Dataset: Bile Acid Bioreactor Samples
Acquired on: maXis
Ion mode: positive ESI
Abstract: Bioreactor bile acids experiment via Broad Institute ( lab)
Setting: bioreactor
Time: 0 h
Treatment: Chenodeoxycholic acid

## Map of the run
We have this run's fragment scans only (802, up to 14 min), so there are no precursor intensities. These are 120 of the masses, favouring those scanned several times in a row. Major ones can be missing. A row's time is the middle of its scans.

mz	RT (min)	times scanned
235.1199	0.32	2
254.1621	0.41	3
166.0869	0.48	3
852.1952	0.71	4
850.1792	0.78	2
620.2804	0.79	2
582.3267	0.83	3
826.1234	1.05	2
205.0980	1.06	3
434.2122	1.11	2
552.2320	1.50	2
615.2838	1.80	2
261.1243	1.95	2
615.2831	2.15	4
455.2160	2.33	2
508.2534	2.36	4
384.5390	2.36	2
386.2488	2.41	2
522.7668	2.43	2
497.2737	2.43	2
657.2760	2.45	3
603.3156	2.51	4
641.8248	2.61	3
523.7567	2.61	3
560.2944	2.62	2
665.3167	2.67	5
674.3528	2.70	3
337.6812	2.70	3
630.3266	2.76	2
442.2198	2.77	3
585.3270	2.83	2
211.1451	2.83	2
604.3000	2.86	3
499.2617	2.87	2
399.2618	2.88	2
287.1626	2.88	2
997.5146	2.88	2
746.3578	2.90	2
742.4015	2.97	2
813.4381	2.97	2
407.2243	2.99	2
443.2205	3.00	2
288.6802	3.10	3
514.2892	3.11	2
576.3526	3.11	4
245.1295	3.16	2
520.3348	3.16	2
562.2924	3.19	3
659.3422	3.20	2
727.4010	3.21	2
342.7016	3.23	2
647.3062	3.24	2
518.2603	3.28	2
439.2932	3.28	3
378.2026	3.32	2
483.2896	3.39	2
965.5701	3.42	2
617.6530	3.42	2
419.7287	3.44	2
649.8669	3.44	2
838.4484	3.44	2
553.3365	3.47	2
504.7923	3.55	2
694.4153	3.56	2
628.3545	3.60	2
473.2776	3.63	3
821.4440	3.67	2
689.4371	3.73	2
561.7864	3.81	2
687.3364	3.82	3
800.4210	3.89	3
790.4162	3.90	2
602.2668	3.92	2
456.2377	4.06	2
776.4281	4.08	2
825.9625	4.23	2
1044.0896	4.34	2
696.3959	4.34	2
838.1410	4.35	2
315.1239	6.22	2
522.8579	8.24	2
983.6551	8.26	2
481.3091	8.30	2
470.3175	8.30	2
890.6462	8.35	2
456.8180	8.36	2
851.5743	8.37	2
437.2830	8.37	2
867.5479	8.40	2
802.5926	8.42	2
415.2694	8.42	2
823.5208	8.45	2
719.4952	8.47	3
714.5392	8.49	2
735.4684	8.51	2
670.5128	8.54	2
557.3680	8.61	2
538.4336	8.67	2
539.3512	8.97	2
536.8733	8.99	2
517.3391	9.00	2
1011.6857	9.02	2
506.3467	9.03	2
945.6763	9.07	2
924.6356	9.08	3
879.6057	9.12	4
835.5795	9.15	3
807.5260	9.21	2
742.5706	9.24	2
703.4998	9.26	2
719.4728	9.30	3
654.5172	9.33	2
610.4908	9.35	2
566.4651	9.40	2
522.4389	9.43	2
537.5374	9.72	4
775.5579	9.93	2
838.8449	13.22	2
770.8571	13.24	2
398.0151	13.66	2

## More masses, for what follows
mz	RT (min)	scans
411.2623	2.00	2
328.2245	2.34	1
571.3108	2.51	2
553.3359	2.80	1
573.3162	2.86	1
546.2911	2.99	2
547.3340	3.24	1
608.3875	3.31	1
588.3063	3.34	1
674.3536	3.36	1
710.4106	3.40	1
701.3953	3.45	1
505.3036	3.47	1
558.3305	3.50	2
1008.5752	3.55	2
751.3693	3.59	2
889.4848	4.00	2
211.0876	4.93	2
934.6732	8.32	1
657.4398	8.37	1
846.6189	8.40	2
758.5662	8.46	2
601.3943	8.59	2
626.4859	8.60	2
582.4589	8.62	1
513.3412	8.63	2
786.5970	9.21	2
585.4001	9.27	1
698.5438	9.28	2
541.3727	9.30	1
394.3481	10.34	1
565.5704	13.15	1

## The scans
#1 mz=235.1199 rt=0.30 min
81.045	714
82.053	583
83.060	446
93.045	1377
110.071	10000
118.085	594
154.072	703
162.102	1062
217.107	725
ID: C11H14N4O2, [M+H]+: Cyclo(his-pro) or an isomer (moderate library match). O=C1NC(Cc2cnc[nH]2)C(=O)N2CCCC12. Belongs to Organic acids and derivatives > Carboxylic acids and derivatives.
Fragment ions: m/z 81.045 C4H5N2+ | m/z 83.060 C4H7N2+ | m/z 93.045 C5H5N2+ | m/z 110.071 C5H8N3+ | m/z 162.102 C9H12N3+ | m/z 217.107 C11H13N4O+

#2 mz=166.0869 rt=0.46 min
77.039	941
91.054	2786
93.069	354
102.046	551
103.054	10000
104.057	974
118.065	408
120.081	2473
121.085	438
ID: [M+H]+ of C9H11NO2. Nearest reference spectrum Phenylalanine, NC(Cc1ccccc1)C(=O)O; the fit is partial, so an isomer is as likely. Belongs to Organic acids and derivatives > Carboxylic acids and derivatives.
Fragment ions: m/z 77.039 C6H5+ | m/z 91.054 C7H7+ | m/z 93.069 C7H9+ | m/z 103.054 C8H7+ | m/z 118.065 C8H8N+ | m/z 120.081 C8H10N+

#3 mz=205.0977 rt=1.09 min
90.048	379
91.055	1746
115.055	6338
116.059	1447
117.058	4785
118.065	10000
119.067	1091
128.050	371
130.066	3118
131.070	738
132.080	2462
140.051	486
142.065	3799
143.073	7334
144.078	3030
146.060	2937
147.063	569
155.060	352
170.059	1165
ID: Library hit: Tryptophan; C11H12N2O2; [M+H]+; c1cccc2[nH]cc(CC(N)C(=O)O)c12. Belongs to Indoles and derivatives.
Fragment ions: m/z 91.055 C7H7+ | m/z 115.055 C9H7+ | m/z 118.065 C8H8N+ (*c1c[nH]c2ccccc12) | m/z 128.050 C9H6N+ | m/z 130.066 C9H8N+ indolylmethyl (quinolinium) | m/z 132.080 C9H10N+ (*Cc1c[nH]c2ccccc12) | m/z 140.051 C10H6N+ | m/z 142.065 C10H8N+ | m/z 146.060 C9H8NO+ | m/z 155.060 C10H7N2+ | m/z 170.059 C11H8NO+

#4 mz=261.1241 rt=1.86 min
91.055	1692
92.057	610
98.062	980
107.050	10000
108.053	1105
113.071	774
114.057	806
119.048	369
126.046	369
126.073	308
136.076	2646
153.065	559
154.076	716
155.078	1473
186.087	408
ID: Level 3: C14H16N2O3 | [M+H]+ | cyclo(tyrosyl-prolyl) or isomer | O=C1C(Cc2ccc(O)cc2)N=C(O)C2CCCN12. (Carboxylic acids and derivatives).
Fragment ions: m/z 91.055 C7H7+ | m/z 98.062 C5H8NO+ | m/z 107.050 C7H7O+ | m/z 113.071 C5H9N2O+ | m/z 114.057 C5H8NO2+ | m/z 119.048 C8H7O+ | m/z 136.076 C8H10NO+ | m/z 153.065 C7H9N2O2+

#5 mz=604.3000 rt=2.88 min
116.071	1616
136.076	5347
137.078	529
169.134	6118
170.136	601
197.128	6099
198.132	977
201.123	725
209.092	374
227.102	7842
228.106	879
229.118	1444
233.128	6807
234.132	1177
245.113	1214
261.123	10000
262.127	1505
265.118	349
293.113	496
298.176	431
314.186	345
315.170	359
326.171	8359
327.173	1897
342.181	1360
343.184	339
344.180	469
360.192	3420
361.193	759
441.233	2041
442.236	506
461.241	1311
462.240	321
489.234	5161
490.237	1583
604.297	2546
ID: Likely beta-casochemotide-1, CC(C)C(NC(=O)C1CCCN1C(=O)C(N)Cc1ccc(O)cc1)C(=O)NC(CCC(=O)O)C(=O)N1CCCC1C(=O)O or a close isomer (C29H41N5O9, [M+H]+). Likely class: Polypeptides.
Fragment ions: m/z 116.071 C5H10NO2+ | m/z 136.076 C8H10NO+ | m/z 169.134 C9H17N2O+ | m/z 197.128 C10H17N2O2+ | m/z 201.123 C9H17N2O3+ | m/z 227.102 C10H15N2O4+ | m/z 229.118 C10H17N2O4+ | m/z 233.128 C13H17N2O2+ | m/z 245.113 C10H17N2O5+ | m/z 261.123 C14H17N2O3+ | m/z 489.234 C24H33N4O7+ | m/z 604.297 precursor

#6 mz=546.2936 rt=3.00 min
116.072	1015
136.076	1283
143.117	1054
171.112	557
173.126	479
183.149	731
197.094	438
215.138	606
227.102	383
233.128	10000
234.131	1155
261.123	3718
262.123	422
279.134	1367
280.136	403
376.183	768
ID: [M+H]+ of C27H39N5O7; a weak lead is CC(N)C(=O)NC(C(=O)N1CCCC1C(=O)NC(Cc1ccc(O)cc1)C(=O)N1CCCC1C(=O)O)C(C)C or something close to it. Likely class: Polypeptides.
Fragment ions: m/z 116.072 C5H10NO2+ | m/z 136.076 C8H10NO+ | m/z 143.117 C7H15N2O+ | m/z 171.112 C8H15N2O2+ | m/z 183.149 C10H19N2O+ | m/z 197.094 C9H13N2O3+ | m/z 215.138 C10H19N2O3+ | m/z 233.128 C13H17N2O2+ | m/z 261.123 C14H17N2O3+ | m/z 262.123 C18H16NO+ | m/z 279.134 C14H19N2O4+

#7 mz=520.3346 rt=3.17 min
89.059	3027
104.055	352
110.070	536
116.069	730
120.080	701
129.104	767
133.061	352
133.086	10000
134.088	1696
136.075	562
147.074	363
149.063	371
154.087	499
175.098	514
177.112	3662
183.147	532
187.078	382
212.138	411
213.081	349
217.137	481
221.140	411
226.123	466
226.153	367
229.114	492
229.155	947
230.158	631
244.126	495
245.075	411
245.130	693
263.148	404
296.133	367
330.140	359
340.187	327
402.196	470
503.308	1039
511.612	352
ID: [M+NH4]+ of C22H46O12, probably undecaethylene glycol, OCCOCCOCCOCCOCCOCCOCCOCCOCCOCCOCCO. Likely class: Organooxygen compounds.
Candidates for C22H46O12 [M+NH4]+, with the chance of each: undecaethylene glycol, OCCOCCOCCOCCOCCOCCOCCOCCOCCOCCOCCO 83% | CCOC(O)COCCOCCOCCOCCOCCOCCOCCOCCOCCO 6% | none of these 11%
Fragment ions: m/z 89.059 C4H9O2+ (*CCOCCO) | m/z 133.086 C6H13O3+ (*CCOCCOCCO) | m/z 154.087 C8H12NO2+ | m/z 175.098 C8H15O4+ | m/z 177.112 C8H17O4+ (*CCOCCOCCOCCO) | m/z 226.123 C15H16NO+ | m/z 245.130 C19H17+ | m/z 263.148 C12H23O6+ | m/z 503.308 C22H47O12+

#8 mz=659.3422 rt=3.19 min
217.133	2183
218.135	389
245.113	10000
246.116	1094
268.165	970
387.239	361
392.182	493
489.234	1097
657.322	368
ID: Likely CC(NC(=O)C(N)C(C)C)C(=O)N1CCCC1C(=O)NC(Cc1ccccc1)C(=O)N1CCCC1C(=O)NC(CCC(=O)O)C(=O)O or a close isomer (C32H46N6O9, [M+H]+). Likely class: Carboxylic acids and derivatives.
Fragment ions: m/z 217.133 C13H17N2O+ | m/z 268.165 C13H22N3O3+

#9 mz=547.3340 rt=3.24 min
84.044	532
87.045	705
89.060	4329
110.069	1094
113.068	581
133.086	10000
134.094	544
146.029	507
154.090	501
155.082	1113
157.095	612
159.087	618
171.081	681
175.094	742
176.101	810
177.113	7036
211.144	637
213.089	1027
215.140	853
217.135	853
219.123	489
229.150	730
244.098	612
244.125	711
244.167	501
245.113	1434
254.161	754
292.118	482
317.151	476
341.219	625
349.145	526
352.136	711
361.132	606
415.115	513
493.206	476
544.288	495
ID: [M+H]+ of C24H50O13, probably dodecaethylene glycol, OCCOCCOCCOCCOCCOCCOCCOCCOCCOCCOCCOCCO. Likely class: Organooxygen compounds.
Candidates for C24H50O13 [M+H]+, with the chance of each: dodecaethylene glycol, OCCOCCOCCOCCOCCOCCOCCOCCOCCOCCOCCOCCO 83% | OCCOCCOCCOCCOCCOCCCCOCCOCCOCCOCCOCCOO 5% | COC(COCCOCCOCCOCCOCCOCCOCCOCCOCCOCCO)OC 4% | none of these 8%
Fragment ions: m/z 87.045 C4H7O2+ | m/z 89.060 C4H9O2+ (*CCOCCO) | m/z 133.086 C6H13O3+ (*CCOCCOCCO) | m/z 171.081 C12H11O+ | m/z 177.113 C8H17O4+ (*CCOCCOCCOCCO) | m/z 213.089 C14H13O2+ | m/z 219.123 C10H19O5+ | m/z 341.219 C15H33O8+ (*COCCOCCOCCOCCOCCOCCOCCO) | m/z 361.132 C12H25O12+

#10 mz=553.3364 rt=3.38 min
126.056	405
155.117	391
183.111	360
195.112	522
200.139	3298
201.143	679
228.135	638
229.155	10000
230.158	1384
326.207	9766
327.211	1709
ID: [M+H]+ of C26H44N6O7; a weak lead is CCC(C)C(NC(=O)C(N)CC(N)=O)C(=O)N1CCCC1C(=O)N1CCCC1C(=O)NC(CC(C)C)C(=O)O or something close to it. Likely class: Polypeptides. This scan alone may not settle the call.
Fragment ions: m/z 126.056 C6H8NO2+ | m/z 195.112 C10H15N2O2+ | m/z 200.139 C9H18N3O2+ | m/z 228.135 C10H18N3O3+ | m/z 229.155 C11H21N2O3+

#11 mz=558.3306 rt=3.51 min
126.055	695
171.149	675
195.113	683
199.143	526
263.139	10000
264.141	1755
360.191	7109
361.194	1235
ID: Likely CC(C)C(N)C(=O)NC(C(=O)N1CCCC1C(=O)N1CCCC1C(=O)NC(Cc1ccccc1)C(=O)O)C(C)C or a close isomer (C29H43N5O6, [M+H]+). Likely class: Polypeptides.
Fragment ions: m/z 126.055 C6H8NO2+ | m/z 171.149 C9H19N2O+ | m/z 195.113 C10H15N2O2+ | m/z 199.143 C10H19N2O2+ | m/z 263.139 C14H19N2O3+

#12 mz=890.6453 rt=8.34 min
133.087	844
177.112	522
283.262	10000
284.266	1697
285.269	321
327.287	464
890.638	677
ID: Likely CCCCCCCCCCCCCCCC(=O)OCCOCCOCCOCCOCCOCCOCCOCCOCCOCCOCCOCCOCCOCCO or a close isomer (C44H88O16, [M+NH4]+).
Fragment ions: m/z 133.087 C6H13O3+ | m/z 177.112 C8H17O4+ | m/z 283.262 C18H35O2+ | m/z 327.287 C20H39O3+ | m/z 890.638 precursor

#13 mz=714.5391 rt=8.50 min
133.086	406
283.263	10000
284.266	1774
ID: Likely CCCCCCCCCCCCCCCC(=O)OCCOCCOCCOCCOCCOCCOCCOCCOCCOCCO or a close isomer (C36H72O12, [M+NH4]+). Likely class: Fatty Acyls.
Fragment ions: m/z 133.086 C6H13O3+ | m/z 283.263 C18H35O2+

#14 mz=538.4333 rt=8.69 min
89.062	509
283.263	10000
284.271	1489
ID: Likely CCCCCCCCCCCCCCCC(=O)OCCOCCOCCOCCOCCOCCO or a close isomer (C28H56O8, [M+NH4]+). Likely class: Fatty Acyls.
Fragment ions: m/z 283.263 C18H35O2+

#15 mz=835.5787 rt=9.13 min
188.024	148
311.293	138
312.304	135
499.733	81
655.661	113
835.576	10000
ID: [M+Na]+ of C42H84O14; a weak lead is CCCCCCCCCCCCCCCCCC(=O)OCCOCCOCCOCCOCCOCCOCCOCCOCCOCCOCCOCCO or something close to it. Likely class: Fatty Acyls. Another ion of the same compound would help confirm this.
Fragment ions: m/z 311.293 C20H39O2+ | m/z 835.576 precursor

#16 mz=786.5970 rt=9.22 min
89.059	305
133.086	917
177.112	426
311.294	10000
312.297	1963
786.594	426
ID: [M+NH4]+ of C40H80O13; a weak lead is CCCCCCCCCCCCCCCCCC(=O)OCCOCCOCCOCCOCCOCCOCCOCCOCCOCCOCCO or something close to it. Likely class: Fatty Acyls.
Fragment ions: m/z 133.086 C6H13O3+ | m/z 177.112 C8H17O4+ | m/z 311.294 C20H39O2+ | m/z 786.594 precursor

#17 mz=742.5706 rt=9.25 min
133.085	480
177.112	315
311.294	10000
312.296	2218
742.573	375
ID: [M+NH4]+ of C38H76O12; a weak lead is CCCCCCCCCCCCCCCCCC(=O)OCCOCCOCCOCCOCCOCCOCCOCCOCCOCCO or something close to it. Likely class: Fatty Acyls.
Fragment ions: m/z 133.085 C6H13O3+ | m/z 311.294 C20H39O2+ | m/z 742.573 precursor

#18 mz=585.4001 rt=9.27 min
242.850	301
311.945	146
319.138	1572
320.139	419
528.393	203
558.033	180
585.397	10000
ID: [M+Na]+ of C30H58O9; a weak lead is CCCCCCCCCCCCCCCCCC(=O)OCCOCCOCCOCCOCCOCC(=O)O or something close to it. This scan alone may not settle the call.

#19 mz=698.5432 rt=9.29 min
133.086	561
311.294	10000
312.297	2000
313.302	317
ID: [M+NH4]+ of C36H72O11; a weak lead is CCCCCCCCCCCCCCCCCC(=O)OCCOCCOCCOCCOCCOCCOCCOCCOCCO or something close to it. Likely class: Fatty Acyls.
Fragment ions: m/z 133.086 C6H13O3+ | m/z 311.294 C20H39O2+

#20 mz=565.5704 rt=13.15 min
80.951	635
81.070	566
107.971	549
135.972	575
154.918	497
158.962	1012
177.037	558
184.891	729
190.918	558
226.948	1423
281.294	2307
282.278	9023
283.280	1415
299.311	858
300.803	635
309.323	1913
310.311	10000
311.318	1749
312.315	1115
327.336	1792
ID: [M+H]+ of C36H72N2O2; a weak lead is N-[2-(hexadecanoylamino)ethyl]octadecanamide, CCCCCCCCCCCCCCCCCC(=O)NCCNC(=O)CCCCCCCCCCCCCCC or something close to it.
Fragment ions: m/z 81.070 C6H9+ | m/z 281.294 C18H37N2+ | m/z 282.278 C18H36NO+ | m/z 309.323 C20H41N2+ | m/z 310.311 C20H40NO+ | m/z 327.336 C20H43N2O+

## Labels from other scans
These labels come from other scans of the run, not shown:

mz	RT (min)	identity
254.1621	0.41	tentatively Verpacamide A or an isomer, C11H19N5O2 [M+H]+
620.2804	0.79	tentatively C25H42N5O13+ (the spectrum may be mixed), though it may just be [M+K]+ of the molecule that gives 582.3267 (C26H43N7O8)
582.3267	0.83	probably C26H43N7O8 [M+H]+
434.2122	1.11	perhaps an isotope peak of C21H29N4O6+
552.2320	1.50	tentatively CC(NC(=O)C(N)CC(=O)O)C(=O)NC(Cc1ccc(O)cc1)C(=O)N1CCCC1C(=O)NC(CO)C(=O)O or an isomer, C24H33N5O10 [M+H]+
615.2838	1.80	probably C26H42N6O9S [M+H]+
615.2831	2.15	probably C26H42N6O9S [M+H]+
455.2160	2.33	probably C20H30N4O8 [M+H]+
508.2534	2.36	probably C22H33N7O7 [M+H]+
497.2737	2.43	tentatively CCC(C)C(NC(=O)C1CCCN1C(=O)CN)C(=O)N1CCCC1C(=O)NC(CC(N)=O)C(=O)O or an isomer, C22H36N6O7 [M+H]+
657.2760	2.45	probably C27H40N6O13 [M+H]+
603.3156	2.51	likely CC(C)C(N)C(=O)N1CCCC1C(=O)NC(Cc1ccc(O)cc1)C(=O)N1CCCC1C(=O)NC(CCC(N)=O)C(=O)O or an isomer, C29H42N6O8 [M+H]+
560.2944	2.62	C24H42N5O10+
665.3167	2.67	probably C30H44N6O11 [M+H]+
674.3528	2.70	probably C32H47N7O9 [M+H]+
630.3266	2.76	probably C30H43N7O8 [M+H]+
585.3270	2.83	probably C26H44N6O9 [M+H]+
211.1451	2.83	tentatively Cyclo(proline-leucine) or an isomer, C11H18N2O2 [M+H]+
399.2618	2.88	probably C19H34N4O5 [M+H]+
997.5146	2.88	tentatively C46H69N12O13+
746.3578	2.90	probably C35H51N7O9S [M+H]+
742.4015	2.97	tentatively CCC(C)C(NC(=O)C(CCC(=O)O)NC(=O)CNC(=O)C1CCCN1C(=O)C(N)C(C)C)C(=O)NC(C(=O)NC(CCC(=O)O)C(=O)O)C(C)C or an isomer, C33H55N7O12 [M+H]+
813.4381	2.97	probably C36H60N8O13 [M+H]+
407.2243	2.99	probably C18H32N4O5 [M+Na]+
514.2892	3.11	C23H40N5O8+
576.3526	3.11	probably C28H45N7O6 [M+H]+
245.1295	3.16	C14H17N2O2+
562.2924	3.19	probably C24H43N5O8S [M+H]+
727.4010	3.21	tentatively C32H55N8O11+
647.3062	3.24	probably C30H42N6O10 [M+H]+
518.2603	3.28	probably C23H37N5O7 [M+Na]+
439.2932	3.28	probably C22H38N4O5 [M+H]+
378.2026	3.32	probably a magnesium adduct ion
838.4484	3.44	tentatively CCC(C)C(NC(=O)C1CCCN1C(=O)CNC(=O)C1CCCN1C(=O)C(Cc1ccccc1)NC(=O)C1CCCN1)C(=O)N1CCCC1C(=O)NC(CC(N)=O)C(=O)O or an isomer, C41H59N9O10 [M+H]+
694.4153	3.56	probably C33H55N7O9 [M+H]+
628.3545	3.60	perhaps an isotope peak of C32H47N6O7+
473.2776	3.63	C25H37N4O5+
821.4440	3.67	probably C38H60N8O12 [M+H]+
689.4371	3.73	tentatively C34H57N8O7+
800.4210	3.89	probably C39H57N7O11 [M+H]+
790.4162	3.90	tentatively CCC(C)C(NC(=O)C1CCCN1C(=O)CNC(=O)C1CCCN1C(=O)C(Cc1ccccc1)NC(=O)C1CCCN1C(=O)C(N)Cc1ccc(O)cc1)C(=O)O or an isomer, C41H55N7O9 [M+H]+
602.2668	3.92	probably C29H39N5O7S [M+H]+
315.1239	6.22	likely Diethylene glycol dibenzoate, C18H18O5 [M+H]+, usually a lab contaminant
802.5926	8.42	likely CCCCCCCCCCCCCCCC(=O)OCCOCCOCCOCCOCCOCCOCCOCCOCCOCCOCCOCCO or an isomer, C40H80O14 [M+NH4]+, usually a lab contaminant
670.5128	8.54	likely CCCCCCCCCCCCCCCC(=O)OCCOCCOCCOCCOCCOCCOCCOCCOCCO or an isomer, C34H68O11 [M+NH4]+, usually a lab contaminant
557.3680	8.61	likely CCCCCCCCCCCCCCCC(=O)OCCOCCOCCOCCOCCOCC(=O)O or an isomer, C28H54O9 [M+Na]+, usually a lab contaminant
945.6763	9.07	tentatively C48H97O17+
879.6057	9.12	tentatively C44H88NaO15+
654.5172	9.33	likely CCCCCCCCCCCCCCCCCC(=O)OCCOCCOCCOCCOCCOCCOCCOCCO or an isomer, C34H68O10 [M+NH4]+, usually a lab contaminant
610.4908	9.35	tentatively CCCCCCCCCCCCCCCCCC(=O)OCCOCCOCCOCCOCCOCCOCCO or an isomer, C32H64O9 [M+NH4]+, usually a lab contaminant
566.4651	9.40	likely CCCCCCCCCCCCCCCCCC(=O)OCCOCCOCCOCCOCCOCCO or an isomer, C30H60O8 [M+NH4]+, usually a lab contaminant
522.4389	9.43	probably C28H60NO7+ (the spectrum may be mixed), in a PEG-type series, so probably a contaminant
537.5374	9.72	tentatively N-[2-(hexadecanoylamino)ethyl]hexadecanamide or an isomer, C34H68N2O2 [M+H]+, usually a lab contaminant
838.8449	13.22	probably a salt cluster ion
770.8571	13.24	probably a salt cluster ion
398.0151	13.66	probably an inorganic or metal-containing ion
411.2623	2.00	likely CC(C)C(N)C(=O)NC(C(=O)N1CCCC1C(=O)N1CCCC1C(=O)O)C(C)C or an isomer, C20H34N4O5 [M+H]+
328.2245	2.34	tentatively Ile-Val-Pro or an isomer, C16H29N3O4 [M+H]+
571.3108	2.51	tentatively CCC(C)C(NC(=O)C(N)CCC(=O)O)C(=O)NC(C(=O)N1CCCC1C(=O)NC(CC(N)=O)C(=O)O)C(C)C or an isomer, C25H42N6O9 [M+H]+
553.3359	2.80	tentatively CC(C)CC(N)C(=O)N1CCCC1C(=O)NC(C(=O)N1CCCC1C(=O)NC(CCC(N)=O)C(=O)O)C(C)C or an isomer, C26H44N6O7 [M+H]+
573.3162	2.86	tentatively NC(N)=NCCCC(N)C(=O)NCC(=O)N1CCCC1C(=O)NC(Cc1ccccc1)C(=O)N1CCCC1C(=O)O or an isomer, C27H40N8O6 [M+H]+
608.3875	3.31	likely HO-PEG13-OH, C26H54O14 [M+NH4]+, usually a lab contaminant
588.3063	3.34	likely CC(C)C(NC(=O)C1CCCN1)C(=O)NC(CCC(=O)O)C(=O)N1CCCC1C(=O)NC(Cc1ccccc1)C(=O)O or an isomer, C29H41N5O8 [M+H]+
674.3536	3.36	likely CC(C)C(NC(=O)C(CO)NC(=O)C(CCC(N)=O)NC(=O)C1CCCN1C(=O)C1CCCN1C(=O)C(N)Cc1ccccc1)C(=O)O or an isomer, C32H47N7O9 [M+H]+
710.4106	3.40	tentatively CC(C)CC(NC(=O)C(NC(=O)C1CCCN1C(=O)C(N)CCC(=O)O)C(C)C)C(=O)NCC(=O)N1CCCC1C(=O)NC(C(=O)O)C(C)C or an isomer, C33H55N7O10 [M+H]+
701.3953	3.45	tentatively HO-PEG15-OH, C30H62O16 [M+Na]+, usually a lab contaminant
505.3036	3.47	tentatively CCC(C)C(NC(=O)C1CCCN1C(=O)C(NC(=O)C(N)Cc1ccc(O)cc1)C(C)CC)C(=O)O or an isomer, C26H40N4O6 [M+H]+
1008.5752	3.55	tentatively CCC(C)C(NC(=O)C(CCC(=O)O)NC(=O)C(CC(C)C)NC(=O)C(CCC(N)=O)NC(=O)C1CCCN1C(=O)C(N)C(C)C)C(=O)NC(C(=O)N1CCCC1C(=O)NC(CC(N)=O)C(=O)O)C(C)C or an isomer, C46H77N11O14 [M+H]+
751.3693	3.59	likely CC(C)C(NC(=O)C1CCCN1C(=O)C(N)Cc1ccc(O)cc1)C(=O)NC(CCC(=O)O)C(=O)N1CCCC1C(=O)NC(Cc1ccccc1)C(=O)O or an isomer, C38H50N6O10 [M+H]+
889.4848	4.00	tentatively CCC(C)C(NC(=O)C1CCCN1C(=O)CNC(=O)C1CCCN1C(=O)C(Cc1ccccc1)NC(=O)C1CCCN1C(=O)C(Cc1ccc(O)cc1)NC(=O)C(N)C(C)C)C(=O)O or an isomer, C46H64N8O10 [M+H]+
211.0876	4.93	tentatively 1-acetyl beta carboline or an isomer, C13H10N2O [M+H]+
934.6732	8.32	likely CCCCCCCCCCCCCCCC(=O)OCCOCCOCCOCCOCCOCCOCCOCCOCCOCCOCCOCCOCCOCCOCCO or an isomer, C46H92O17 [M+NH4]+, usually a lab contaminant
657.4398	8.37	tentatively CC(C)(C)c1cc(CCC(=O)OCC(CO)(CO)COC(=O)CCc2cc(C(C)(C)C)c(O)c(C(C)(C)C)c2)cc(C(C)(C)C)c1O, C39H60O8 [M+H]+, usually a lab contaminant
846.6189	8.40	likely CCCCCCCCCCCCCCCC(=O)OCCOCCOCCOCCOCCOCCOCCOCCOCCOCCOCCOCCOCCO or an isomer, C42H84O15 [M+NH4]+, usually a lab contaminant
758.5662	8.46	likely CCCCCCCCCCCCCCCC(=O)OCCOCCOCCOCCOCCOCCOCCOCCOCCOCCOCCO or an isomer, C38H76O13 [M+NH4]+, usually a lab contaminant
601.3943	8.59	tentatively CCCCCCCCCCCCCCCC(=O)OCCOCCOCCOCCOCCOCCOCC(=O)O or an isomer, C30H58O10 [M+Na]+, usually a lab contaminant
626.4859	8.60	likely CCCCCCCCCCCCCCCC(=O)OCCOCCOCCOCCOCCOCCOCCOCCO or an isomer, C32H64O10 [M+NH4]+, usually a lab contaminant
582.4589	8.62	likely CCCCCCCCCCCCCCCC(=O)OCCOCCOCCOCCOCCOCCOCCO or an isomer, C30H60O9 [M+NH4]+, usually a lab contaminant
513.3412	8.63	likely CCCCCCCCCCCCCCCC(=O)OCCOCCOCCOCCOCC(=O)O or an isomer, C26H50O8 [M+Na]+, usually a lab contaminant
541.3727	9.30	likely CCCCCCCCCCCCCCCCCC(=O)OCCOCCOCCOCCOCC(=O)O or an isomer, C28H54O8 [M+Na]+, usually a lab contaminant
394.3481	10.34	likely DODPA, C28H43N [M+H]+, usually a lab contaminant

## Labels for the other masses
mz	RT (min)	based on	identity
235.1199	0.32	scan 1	tentatively Cyclo(his-pro) or an isomer, C11H14N4O2 [M+H]+
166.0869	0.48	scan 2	tentatively Phenylalanine or an isomer, C9H11NO2 [M+H]+
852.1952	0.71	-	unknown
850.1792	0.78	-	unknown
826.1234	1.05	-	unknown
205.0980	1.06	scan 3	putatively Tryptophan, C11H12N2O2 [M+H]+
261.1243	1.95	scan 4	tentatively cyclo(tyrosyl-prolyl) or an isomer, C14H16N2O3 [M+H]+
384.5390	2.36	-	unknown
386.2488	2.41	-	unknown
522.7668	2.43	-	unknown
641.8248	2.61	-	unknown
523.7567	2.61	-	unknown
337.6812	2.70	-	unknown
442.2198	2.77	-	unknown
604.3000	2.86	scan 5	likely beta-casochemotide-1 or an isomer, C29H41N5O9 [M+H]+
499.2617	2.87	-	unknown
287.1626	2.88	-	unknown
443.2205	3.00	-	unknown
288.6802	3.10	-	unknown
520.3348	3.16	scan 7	likely undecaethylene glycol, C22H46O12 [M+NH4]+, usually a lab contaminant
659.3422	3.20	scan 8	likely CC(NC(=O)C(N)C(C)C)C(=O)N1CCCC1C(=O)NC(Cc1ccccc1)C(=O)N1CCCC1C(=O)NC(CCC(=O)O)C(=O)O or an isomer, C32H46N6O9 [M+H]+
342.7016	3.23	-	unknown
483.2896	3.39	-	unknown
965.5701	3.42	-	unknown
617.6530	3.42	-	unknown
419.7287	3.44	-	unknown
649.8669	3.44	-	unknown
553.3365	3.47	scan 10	tentatively CCC(C)C(NC(=O)C(N)CC(N)=O)C(=O)N1CCCC1C(=O)N1CCCC1C(=O)NC(CC(C)C)C(=O)O or an isomer, C26H44N6O7 [M+H]+
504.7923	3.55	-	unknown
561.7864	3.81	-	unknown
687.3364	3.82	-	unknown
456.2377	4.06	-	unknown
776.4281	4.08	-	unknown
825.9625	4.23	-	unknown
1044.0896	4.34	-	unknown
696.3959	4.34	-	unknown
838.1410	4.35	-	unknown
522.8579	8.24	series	likely a PEG-type polymer or detergent, in a series 44.026 Da apart in neutral mass
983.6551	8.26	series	likely a PEG-type polymer or detergent, in a series 44.026 Da apart in neutral mass
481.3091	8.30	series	likely a PEG-type polymer or detergent, in a series 44.026 Da apart in neutral mass
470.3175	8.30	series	likely a PEG-type polymer or detergent, in a series 44.026 Da apart in neutral mass
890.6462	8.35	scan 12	likely CCCCCCCCCCCCCCCC(=O)OCCOCCOCCOCCOCCOCCOCCOCCOCCOCCOCCOCCOCCOCCO or an isomer, C44H88O16 [M+NH4]+, usually a lab contaminant
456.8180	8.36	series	likely a PEG-type polymer or detergent, in a series 44.026 Da apart in neutral mass
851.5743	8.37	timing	probably [M+Na]+ of the molecule that gives 846.6189 (C42H84O15), usually a lab contaminant
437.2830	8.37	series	likely a PEG-type polymer or detergent, in a series 44.026 Da apart in neutral mass
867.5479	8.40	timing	probably [M+K]+ of the molecule that gives 846.6189 (C42H84O15), usually a lab contaminant
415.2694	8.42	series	likely a PEG-type polymer or detergent, in a series 44.026 Da apart in neutral mass
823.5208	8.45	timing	probably [M+K]+ of the molecule that gives 802.5926 (C40H80O14), usually a lab contaminant
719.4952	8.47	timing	probably [M+Na]+ of the molecule that gives 714.5392 (C36H72O12), usually a lab contaminant
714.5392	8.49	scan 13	likely CCCCCCCCCCCCCCCC(=O)OCCOCCOCCOCCOCCOCCOCCOCCOCCOCCO or an isomer, C36H72O12 [M+NH4]+, usually a lab contaminant
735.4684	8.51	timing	probably [M+K]+ of the molecule that gives 714.5392 (C36H72O12), usually a lab contaminant
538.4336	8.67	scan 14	likely CCCCCCCCCCCCCCCC(=O)OCCOCCOCCOCCOCCOCCO or an isomer, C28H56O8 [M+NH4]+, usually a lab contaminant
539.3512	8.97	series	likely a PEG-type polymer or detergent, in a series 44.026 Da apart in neutral mass
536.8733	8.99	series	likely a PEG-type polymer or detergent, in a series 44.026 Da apart in neutral mass
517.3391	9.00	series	likely a PEG-type polymer or detergent, in a series 44.026 Da apart in neutral mass
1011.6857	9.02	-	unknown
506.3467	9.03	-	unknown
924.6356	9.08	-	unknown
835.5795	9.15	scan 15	tentatively CCCCCCCCCCCCCCCCCC(=O)OCCOCCOCCOCCOCCOCCOCCOCCOCCOCCOCCOCCO or an isomer, C42H84O14 [M+Na]+, usually a lab contaminant
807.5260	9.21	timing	probably [M+K]+ of the molecule that gives 786.5970 (C40H80O13), usually a lab contaminant
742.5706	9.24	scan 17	tentatively CCCCCCCCCCCCCCCCCC(=O)OCCOCCOCCOCCOCCOCCOCCOCCOCCOCCO or an isomer, C38H76O12 [M+NH4]+, usually a lab contaminant
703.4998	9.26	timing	probably [M+Na]+ of the molecule that gives 698.5438 (C36H72O11), usually a lab contaminant
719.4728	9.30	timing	probably [M+K]+ of the molecule that gives 698.5438 (C36H72O11), usually a lab contaminant
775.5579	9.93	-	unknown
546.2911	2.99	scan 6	tentatively CC(N)C(=O)NC(C(=O)N1CCCC1C(=O)NC(Cc1ccc(O)cc1)C(=O)N1CCCC1C(=O)O)C(C)C or an isomer, C27H39N5O7 [M+H]+
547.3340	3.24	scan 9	likely dodecaethylene glycol, C24H50O13 [M+H]+, usually a lab contaminant
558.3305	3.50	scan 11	likely CC(C)C(N)C(=O)NC(C(=O)N1CCCC1C(=O)N1CCCC1C(=O)NC(Cc1ccccc1)C(=O)O)C(C)C or an isomer, C29H43N5O6 [M+H]+
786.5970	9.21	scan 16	tentatively CCCCCCCCCCCCCCCCCC(=O)OCCOCCOCCOCCOCCOCCOCCOCCOCCOCCOCCO or an isomer, C40H80O13 [M+NH4]+, usually a lab contaminant
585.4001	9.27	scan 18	tentatively CCCCCCCCCCCCCCCCCC(=O)OCCOCCOCCOCCOCCOCC(=O)O or an isomer, C30H58O9 [M+Na]+, usually a lab contaminant
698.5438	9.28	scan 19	tentatively CCCCCCCCCCCCCCCCCC(=O)OCCOCCOCCOCCOCCOCCOCCOCCOCCO or an isomer, C36H72O11 [M+NH4]+, usually a lab contaminant
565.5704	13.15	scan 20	tentatively N-[2-(hexadecanoylamino)ethyl]octadecanamide or an isomer, C36H72N2O2 [M+H]+, usually a lab contaminant

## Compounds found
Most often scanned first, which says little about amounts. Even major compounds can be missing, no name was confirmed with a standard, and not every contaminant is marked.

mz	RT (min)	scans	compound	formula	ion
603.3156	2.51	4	likely CC(C)C(N)C(=O)N1CCCC1C(=O)NC(Cc1ccc(O)cc1)C(=O)N1CCCC1C(=O)NC(CCC(N)=O)C(=O)O or an isomer	C29H42N6O8	[M+H]+
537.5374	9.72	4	tentatively N-[2-(hexadecanoylamino)ethyl]hexadecanamide or an isomer, usually a lab contaminant	C34H68N2O2	[M+H]+
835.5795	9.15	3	tentatively CCCCCCCCCCCCCCCCCC(=O)OCCOCCOCCOCCOCCOCCOCCOCCOCCOCCOCCOCCO or an isomer, usually a lab contaminant	C42H84O14	[M+Na]+
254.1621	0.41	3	tentatively Verpacamide A or an isomer	C11H19N5O2	[M+H]+
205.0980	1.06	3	putatively Tryptophan	C11H12N2O2	[M+H]+
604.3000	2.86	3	likely beta-casochemotide-1 or an isomer	C29H41N5O9	[M+H]+
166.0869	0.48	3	tentatively Phenylalanine or an isomer	C9H11NO2	[M+H]+
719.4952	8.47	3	likely CCCCCCCCCCCCCCCC(=O)OCCOCCOCCOCCOCCOCCOCCOCCOCCOCCO or an isomer, usually a lab contaminant	C36H72O12	probably [M+Na]+
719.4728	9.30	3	tentatively CCCCCCCCCCCCCCCCCC(=O)OCCOCCOCCOCCOCCOCCOCCOCCOCCO or an isomer, usually a lab contaminant	C36H72O11	probably [M+K]+
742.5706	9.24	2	tentatively CCCCCCCCCCCCCCCCCC(=O)OCCOCCOCCOCCOCCOCCOCCOCCOCCOCCO or an isomer, usually a lab contaminant	C38H76O12	[M+NH4]+
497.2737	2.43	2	tentatively CCC(C)C(NC(=O)C1CCCN1C(=O)CN)C(=O)N1CCCC1C(=O)NC(CC(N)=O)C(=O)O or an isomer	C22H36N6O7	[M+H]+
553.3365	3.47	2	tentatively CCC(C)C(NC(=O)C(N)CC(N)=O)C(=O)N1CCCC1C(=O)N1CCCC1C(=O)NC(CC(C)C)C(=O)O or an isomer	C26H44N6O7	[M+H]+
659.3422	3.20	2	likely CC(NC(=O)C(N)C(C)C)C(=O)N1CCCC1C(=O)NC(Cc1ccccc1)C(=O)N1CCCC1C(=O)NC(CCC(=O)O)C(=O)O or an isomer	C32H46N6O9	[M+H]+
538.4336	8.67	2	likely CCCCCCCCCCCCCCCC(=O)OCCOCCOCCOCCOCCOCCO or an isomer, usually a lab contaminant	C28H56O8	[M+NH4]+
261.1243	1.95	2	tentatively cyclo(tyrosyl-prolyl) or an isomer	C14H16N2O3	[M+H]+
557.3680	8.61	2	likely CCCCCCCCCCCCCCCC(=O)OCCOCCOCCOCCOCCOCC(=O)O or an isomer, usually a lab contaminant	C28H54O9	[M+Na]+
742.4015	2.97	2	tentatively CCC(C)C(NC(=O)C(CCC(=O)O)NC(=O)CNC(=O)C1CCCN1C(=O)C(N)C(C)C)C(=O)NC(C(=O)NC(CCC(=O)O)C(=O)O)C(C)C or an isomer	C33H55N7O12	[M+H]+
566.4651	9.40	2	likely CCCCCCCCCCCCCCCCCC(=O)OCCOCCOCCOCCOCCOCCO or an isomer, usually a lab contaminant	C30H60O8	[M+NH4]+
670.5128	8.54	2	likely CCCCCCCCCCCCCCCC(=O)OCCOCCOCCOCCOCCOCCOCCOCCOCCO or an isomer, usually a lab contaminant	C34H68O11	[M+NH4]+
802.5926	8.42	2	likely CCCCCCCCCCCCCCCC(=O)OCCOCCOCCOCCOCCOCCOCCOCCOCCOCCOCCOCCO or an isomer, usually a lab contaminant	C40H80O14	[M+NH4]+
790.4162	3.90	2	tentatively CCC(C)C(NC(=O)C1CCCN1C(=O)CNC(=O)C1CCCN1C(=O)C(Cc1ccccc1)NC(=O)C1CCCN1C(=O)C(N)Cc1ccc(O)cc1)C(=O)O or an isomer	C41H55N7O9	[M+H]+
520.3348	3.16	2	likely undecaethylene glycol, usually a lab contaminant	C22H46O12	[M+NH4]+
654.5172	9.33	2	likely CCCCCCCCCCCCCCCCCC(=O)OCCOCCOCCOCCOCCOCCOCCOCCO or an isomer, usually a lab contaminant	C34H68O10	[M+NH4]+
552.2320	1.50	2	tentatively CC(NC(=O)C(N)CC(=O)O)C(=O)NC(Cc1ccc(O)cc1)C(=O)N1CCCC1C(=O)NC(CO)C(=O)O or an isomer	C24H33N5O10	[M+H]+
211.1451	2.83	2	tentatively Cyclo(proline-leucine) or an isomer	C11H18N2O2	[M+H]+
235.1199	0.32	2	tentatively Cyclo(his-pro) or an isomer	C11H14N4O2	[M+H]+
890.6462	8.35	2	likely CCCCCCCCCCCCCCCC(=O)OCCOCCOCCOCCOCCOCCOCCOCCOCCOCCOCCOCCOCCOCCO or an isomer, usually a lab contaminant	C44H88O16	[M+NH4]+
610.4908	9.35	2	tentatively CCCCCCCCCCCCCCCCCC(=O)OCCOCCOCCOCCOCCOCCOCCO or an isomer, usually a lab contaminant	C32H64O9	[M+NH4]+
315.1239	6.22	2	likely Diethylene glycol dibenzoate, usually a lab contaminant	C18H18O5	[M+H]+
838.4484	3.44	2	tentatively CCC(C)C(NC(=O)C1CCCN1C(=O)CNC(=O)C1CCCN1C(=O)C(Cc1ccccc1)NC(=O)C1CCCN1)C(=O)N1CCCC1C(=O)NC(CC(N)=O)C(=O)O or an isomer	C41H59N9O10	[M+H]+
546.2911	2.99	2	tentatively CC(N)C(=O)NC(C(=O)N1CCCC1C(=O)NC(Cc1ccc(O)cc1)C(=O)N1CCCC1C(=O)O)C(C)C or an isomer	C27H39N5O7	[M+H]+
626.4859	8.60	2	likely CCCCCCCCCCCCCCCC(=O)OCCOCCOCCOCCOCCOCCOCCOCCO or an isomer, usually a lab contaminant	C32H64O10	[M+NH4]+
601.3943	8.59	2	tentatively CCCCCCCCCCCCCCCC(=O)OCCOCCOCCOCCOCCOCCOCC(=O)O or an isomer, usually a lab contaminant	C30H58O10	[M+Na]+
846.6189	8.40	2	likely CCCCCCCCCCCCCCCC(=O)OCCOCCOCCOCCOCCOCCOCCOCCOCCOCCOCCOCCOCCO or an isomer, usually a lab contaminant	C42H84O15	[M+NH4]+
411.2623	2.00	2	likely CC(C)C(N)C(=O)NC(C(=O)N1CCCC1C(=O)N1CCCC1C(=O)O)C(C)C or an isomer	C20H34N4O5	[M+H]+
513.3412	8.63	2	likely CCCCCCCCCCCCCCCC(=O)OCCOCCOCCOCCOCC(=O)O or an isomer, usually a lab contaminant	C26H50O8	[M+Na]+
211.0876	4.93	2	tentatively 1-acetyl beta carboline or an isomer	C13H10N2O	[M+H]+
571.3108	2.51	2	tentatively CCC(C)C(NC(=O)C(N)CCC(=O)O)C(=O)NC(C(=O)N1CCCC1C(=O)NC(CC(N)=O)C(=O)O)C(C)C or an isomer	C25H42N6O9	[M+H]+
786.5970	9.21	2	tentatively CCCCCCCCCCCCCCCCCC(=O)OCCOCCOCCOCCOCCOCCOCCOCCOCCOCCOCCO or an isomer, usually a lab contaminant	C40H80O13	[M+NH4]+
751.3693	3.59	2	likely CC(C)C(NC(=O)C1CCCN1C(=O)C(N)Cc1ccc(O)cc1)C(=O)NC(CCC(=O)O)C(=O)N1CCCC1C(=O)NC(Cc1ccccc1)C(=O)O or an isomer	C38H50N6O10	[M+H]+
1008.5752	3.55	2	tentatively CCC(C)C(NC(=O)C(CCC(=O)O)NC(=O)C(CC(C)C)NC(=O)C(CCC(N)=O)NC(=O)C1CCCN1C(=O)C(N)C(C)C)C(=O)NC(C(=O)N1CCCC1C(=O)NC(CC(N)=O)C(=O)O)C(C)C or an isomer	C46H77N11O14	[M+H]+
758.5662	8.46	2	likely CCCCCCCCCCCCCCCC(=O)OCCOCCOCCOCCOCCOCCOCCOCCOCCOCCOCCO or an isomer, usually a lab contaminant	C38H76O13	[M+NH4]+
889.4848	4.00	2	tentatively CCC(C)C(NC(=O)C1CCCN1C(=O)CNC(=O)C1CCCN1C(=O)C(Cc1ccccc1)NC(=O)C1CCCN1C(=O)C(Cc1ccc(O)cc1)NC(=O)C(N)C(C)C)C(=O)O or an isomer	C46H64N8O10	[M+H]+
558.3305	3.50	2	likely CC(C)C(N)C(=O)NC(C(=O)N1CCCC1C(=O)N1CCCC1C(=O)NC(Cc1ccccc1)C(=O)O)C(C)C or an isomer	C29H43N5O6	[M+H]+
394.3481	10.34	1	likely DODPA, usually a lab contaminant	C28H43N	[M+H]+
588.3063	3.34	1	likely CC(C)C(NC(=O)C1CCCN1)C(=O)NC(CCC(=O)O)C(=O)N1CCCC1C(=O)NC(Cc1ccccc1)C(=O)O or an isomer	C29H41N5O8	[M+H]+
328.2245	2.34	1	tentatively Ile-Val-Pro or an isomer	C16H29N3O4	[M+H]+
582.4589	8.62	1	likely CCCCCCCCCCCCCCCC(=O)OCCOCCOCCOCCOCCOCCOCCO or an isomer, usually a lab contaminant	C30H60O9	[M+NH4]+
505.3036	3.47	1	tentatively CCC(C)C(NC(=O)C1CCCN1C(=O)C(NC(=O)C(N)Cc1ccc(O)cc1)C(C)CC)C(=O)O or an isomer	C26H40N4O6	[M+H]+
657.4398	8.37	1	tentatively CC(C)(C)c1cc(CCC(=O)OCC(CO)(CO)COC(=O)CCc2cc(C(C)(C)C)c(O)c(C(C)(C)C)c2)cc(C(C)(C)C)c1O, usually a lab contaminant	C39H60O8	[M+H]+
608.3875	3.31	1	likely HO-PEG13-OH, usually a lab contaminant	C26H54O14	[M+NH4]+
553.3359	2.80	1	tentatively CC(C)CC(N)C(=O)N1CCCC1C(=O)NC(C(=O)N1CCCC1C(=O)NC(CCC(N)=O)C(=O)O)C(C)C or an isomer	C26H44N6O7	[M+H]+
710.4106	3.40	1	tentatively CC(C)CC(NC(=O)C(NC(=O)C1CCCN1C(=O)C(N)CCC(=O)O)C(C)C)C(=O)NCC(=O)N1CCCC1C(=O)NC(C(=O)O)C(C)C or an isomer	C33H55N7O10	[M+H]+
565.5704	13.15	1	tentatively N-[2-(hexadecanoylamino)ethyl]octadecanamide or an isomer, usually a lab contaminant	C36H72N2O2	[M+H]+
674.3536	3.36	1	likely CC(C)C(NC(=O)C(CO)NC(=O)C(CCC(N)=O)NC(=O)C1CCCN1C(=O)C1CCCN1C(=O)C(N)Cc1ccccc1)C(=O)O or an isomer	C32H47N7O9	[M+H]+
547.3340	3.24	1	likely dodecaethylene glycol, usually a lab contaminant	C24H50O13	[M+H]+
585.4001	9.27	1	tentatively CCCCCCCCCCCCCCCCCC(=O)OCCOCCOCCOCCOCCOCC(=O)O or an isomer, usually a lab contaminant	C30H58O9	[M+Na]+
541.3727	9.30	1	likely CCCCCCCCCCCCCCCCCC(=O)OCCOCCOCCOCCOCC(=O)O or an isomer, usually a lab contaminant	C28H54O8	[M+Na]+
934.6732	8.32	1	likely CCCCCCCCCCCCCCCC(=O)OCCOCCOCCOCCOCCOCCOCCOCCOCCOCCOCCOCCOCCOCCOCCO or an isomer, usually a lab contaminant	C46H92O17	[M+NH4]+
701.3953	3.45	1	tentatively HO-PEG15-OH, usually a lab contaminant	C30H62O16	[M+Na]+
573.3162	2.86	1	tentatively NC(N)=NCCCC(N)C(=O)NCC(=O)N1CCCC1C(=O)NC(Cc1ccccc1)C(=O)N1CCCC1C(=O)O or an isomer	C27H40N8O6	[M+H]+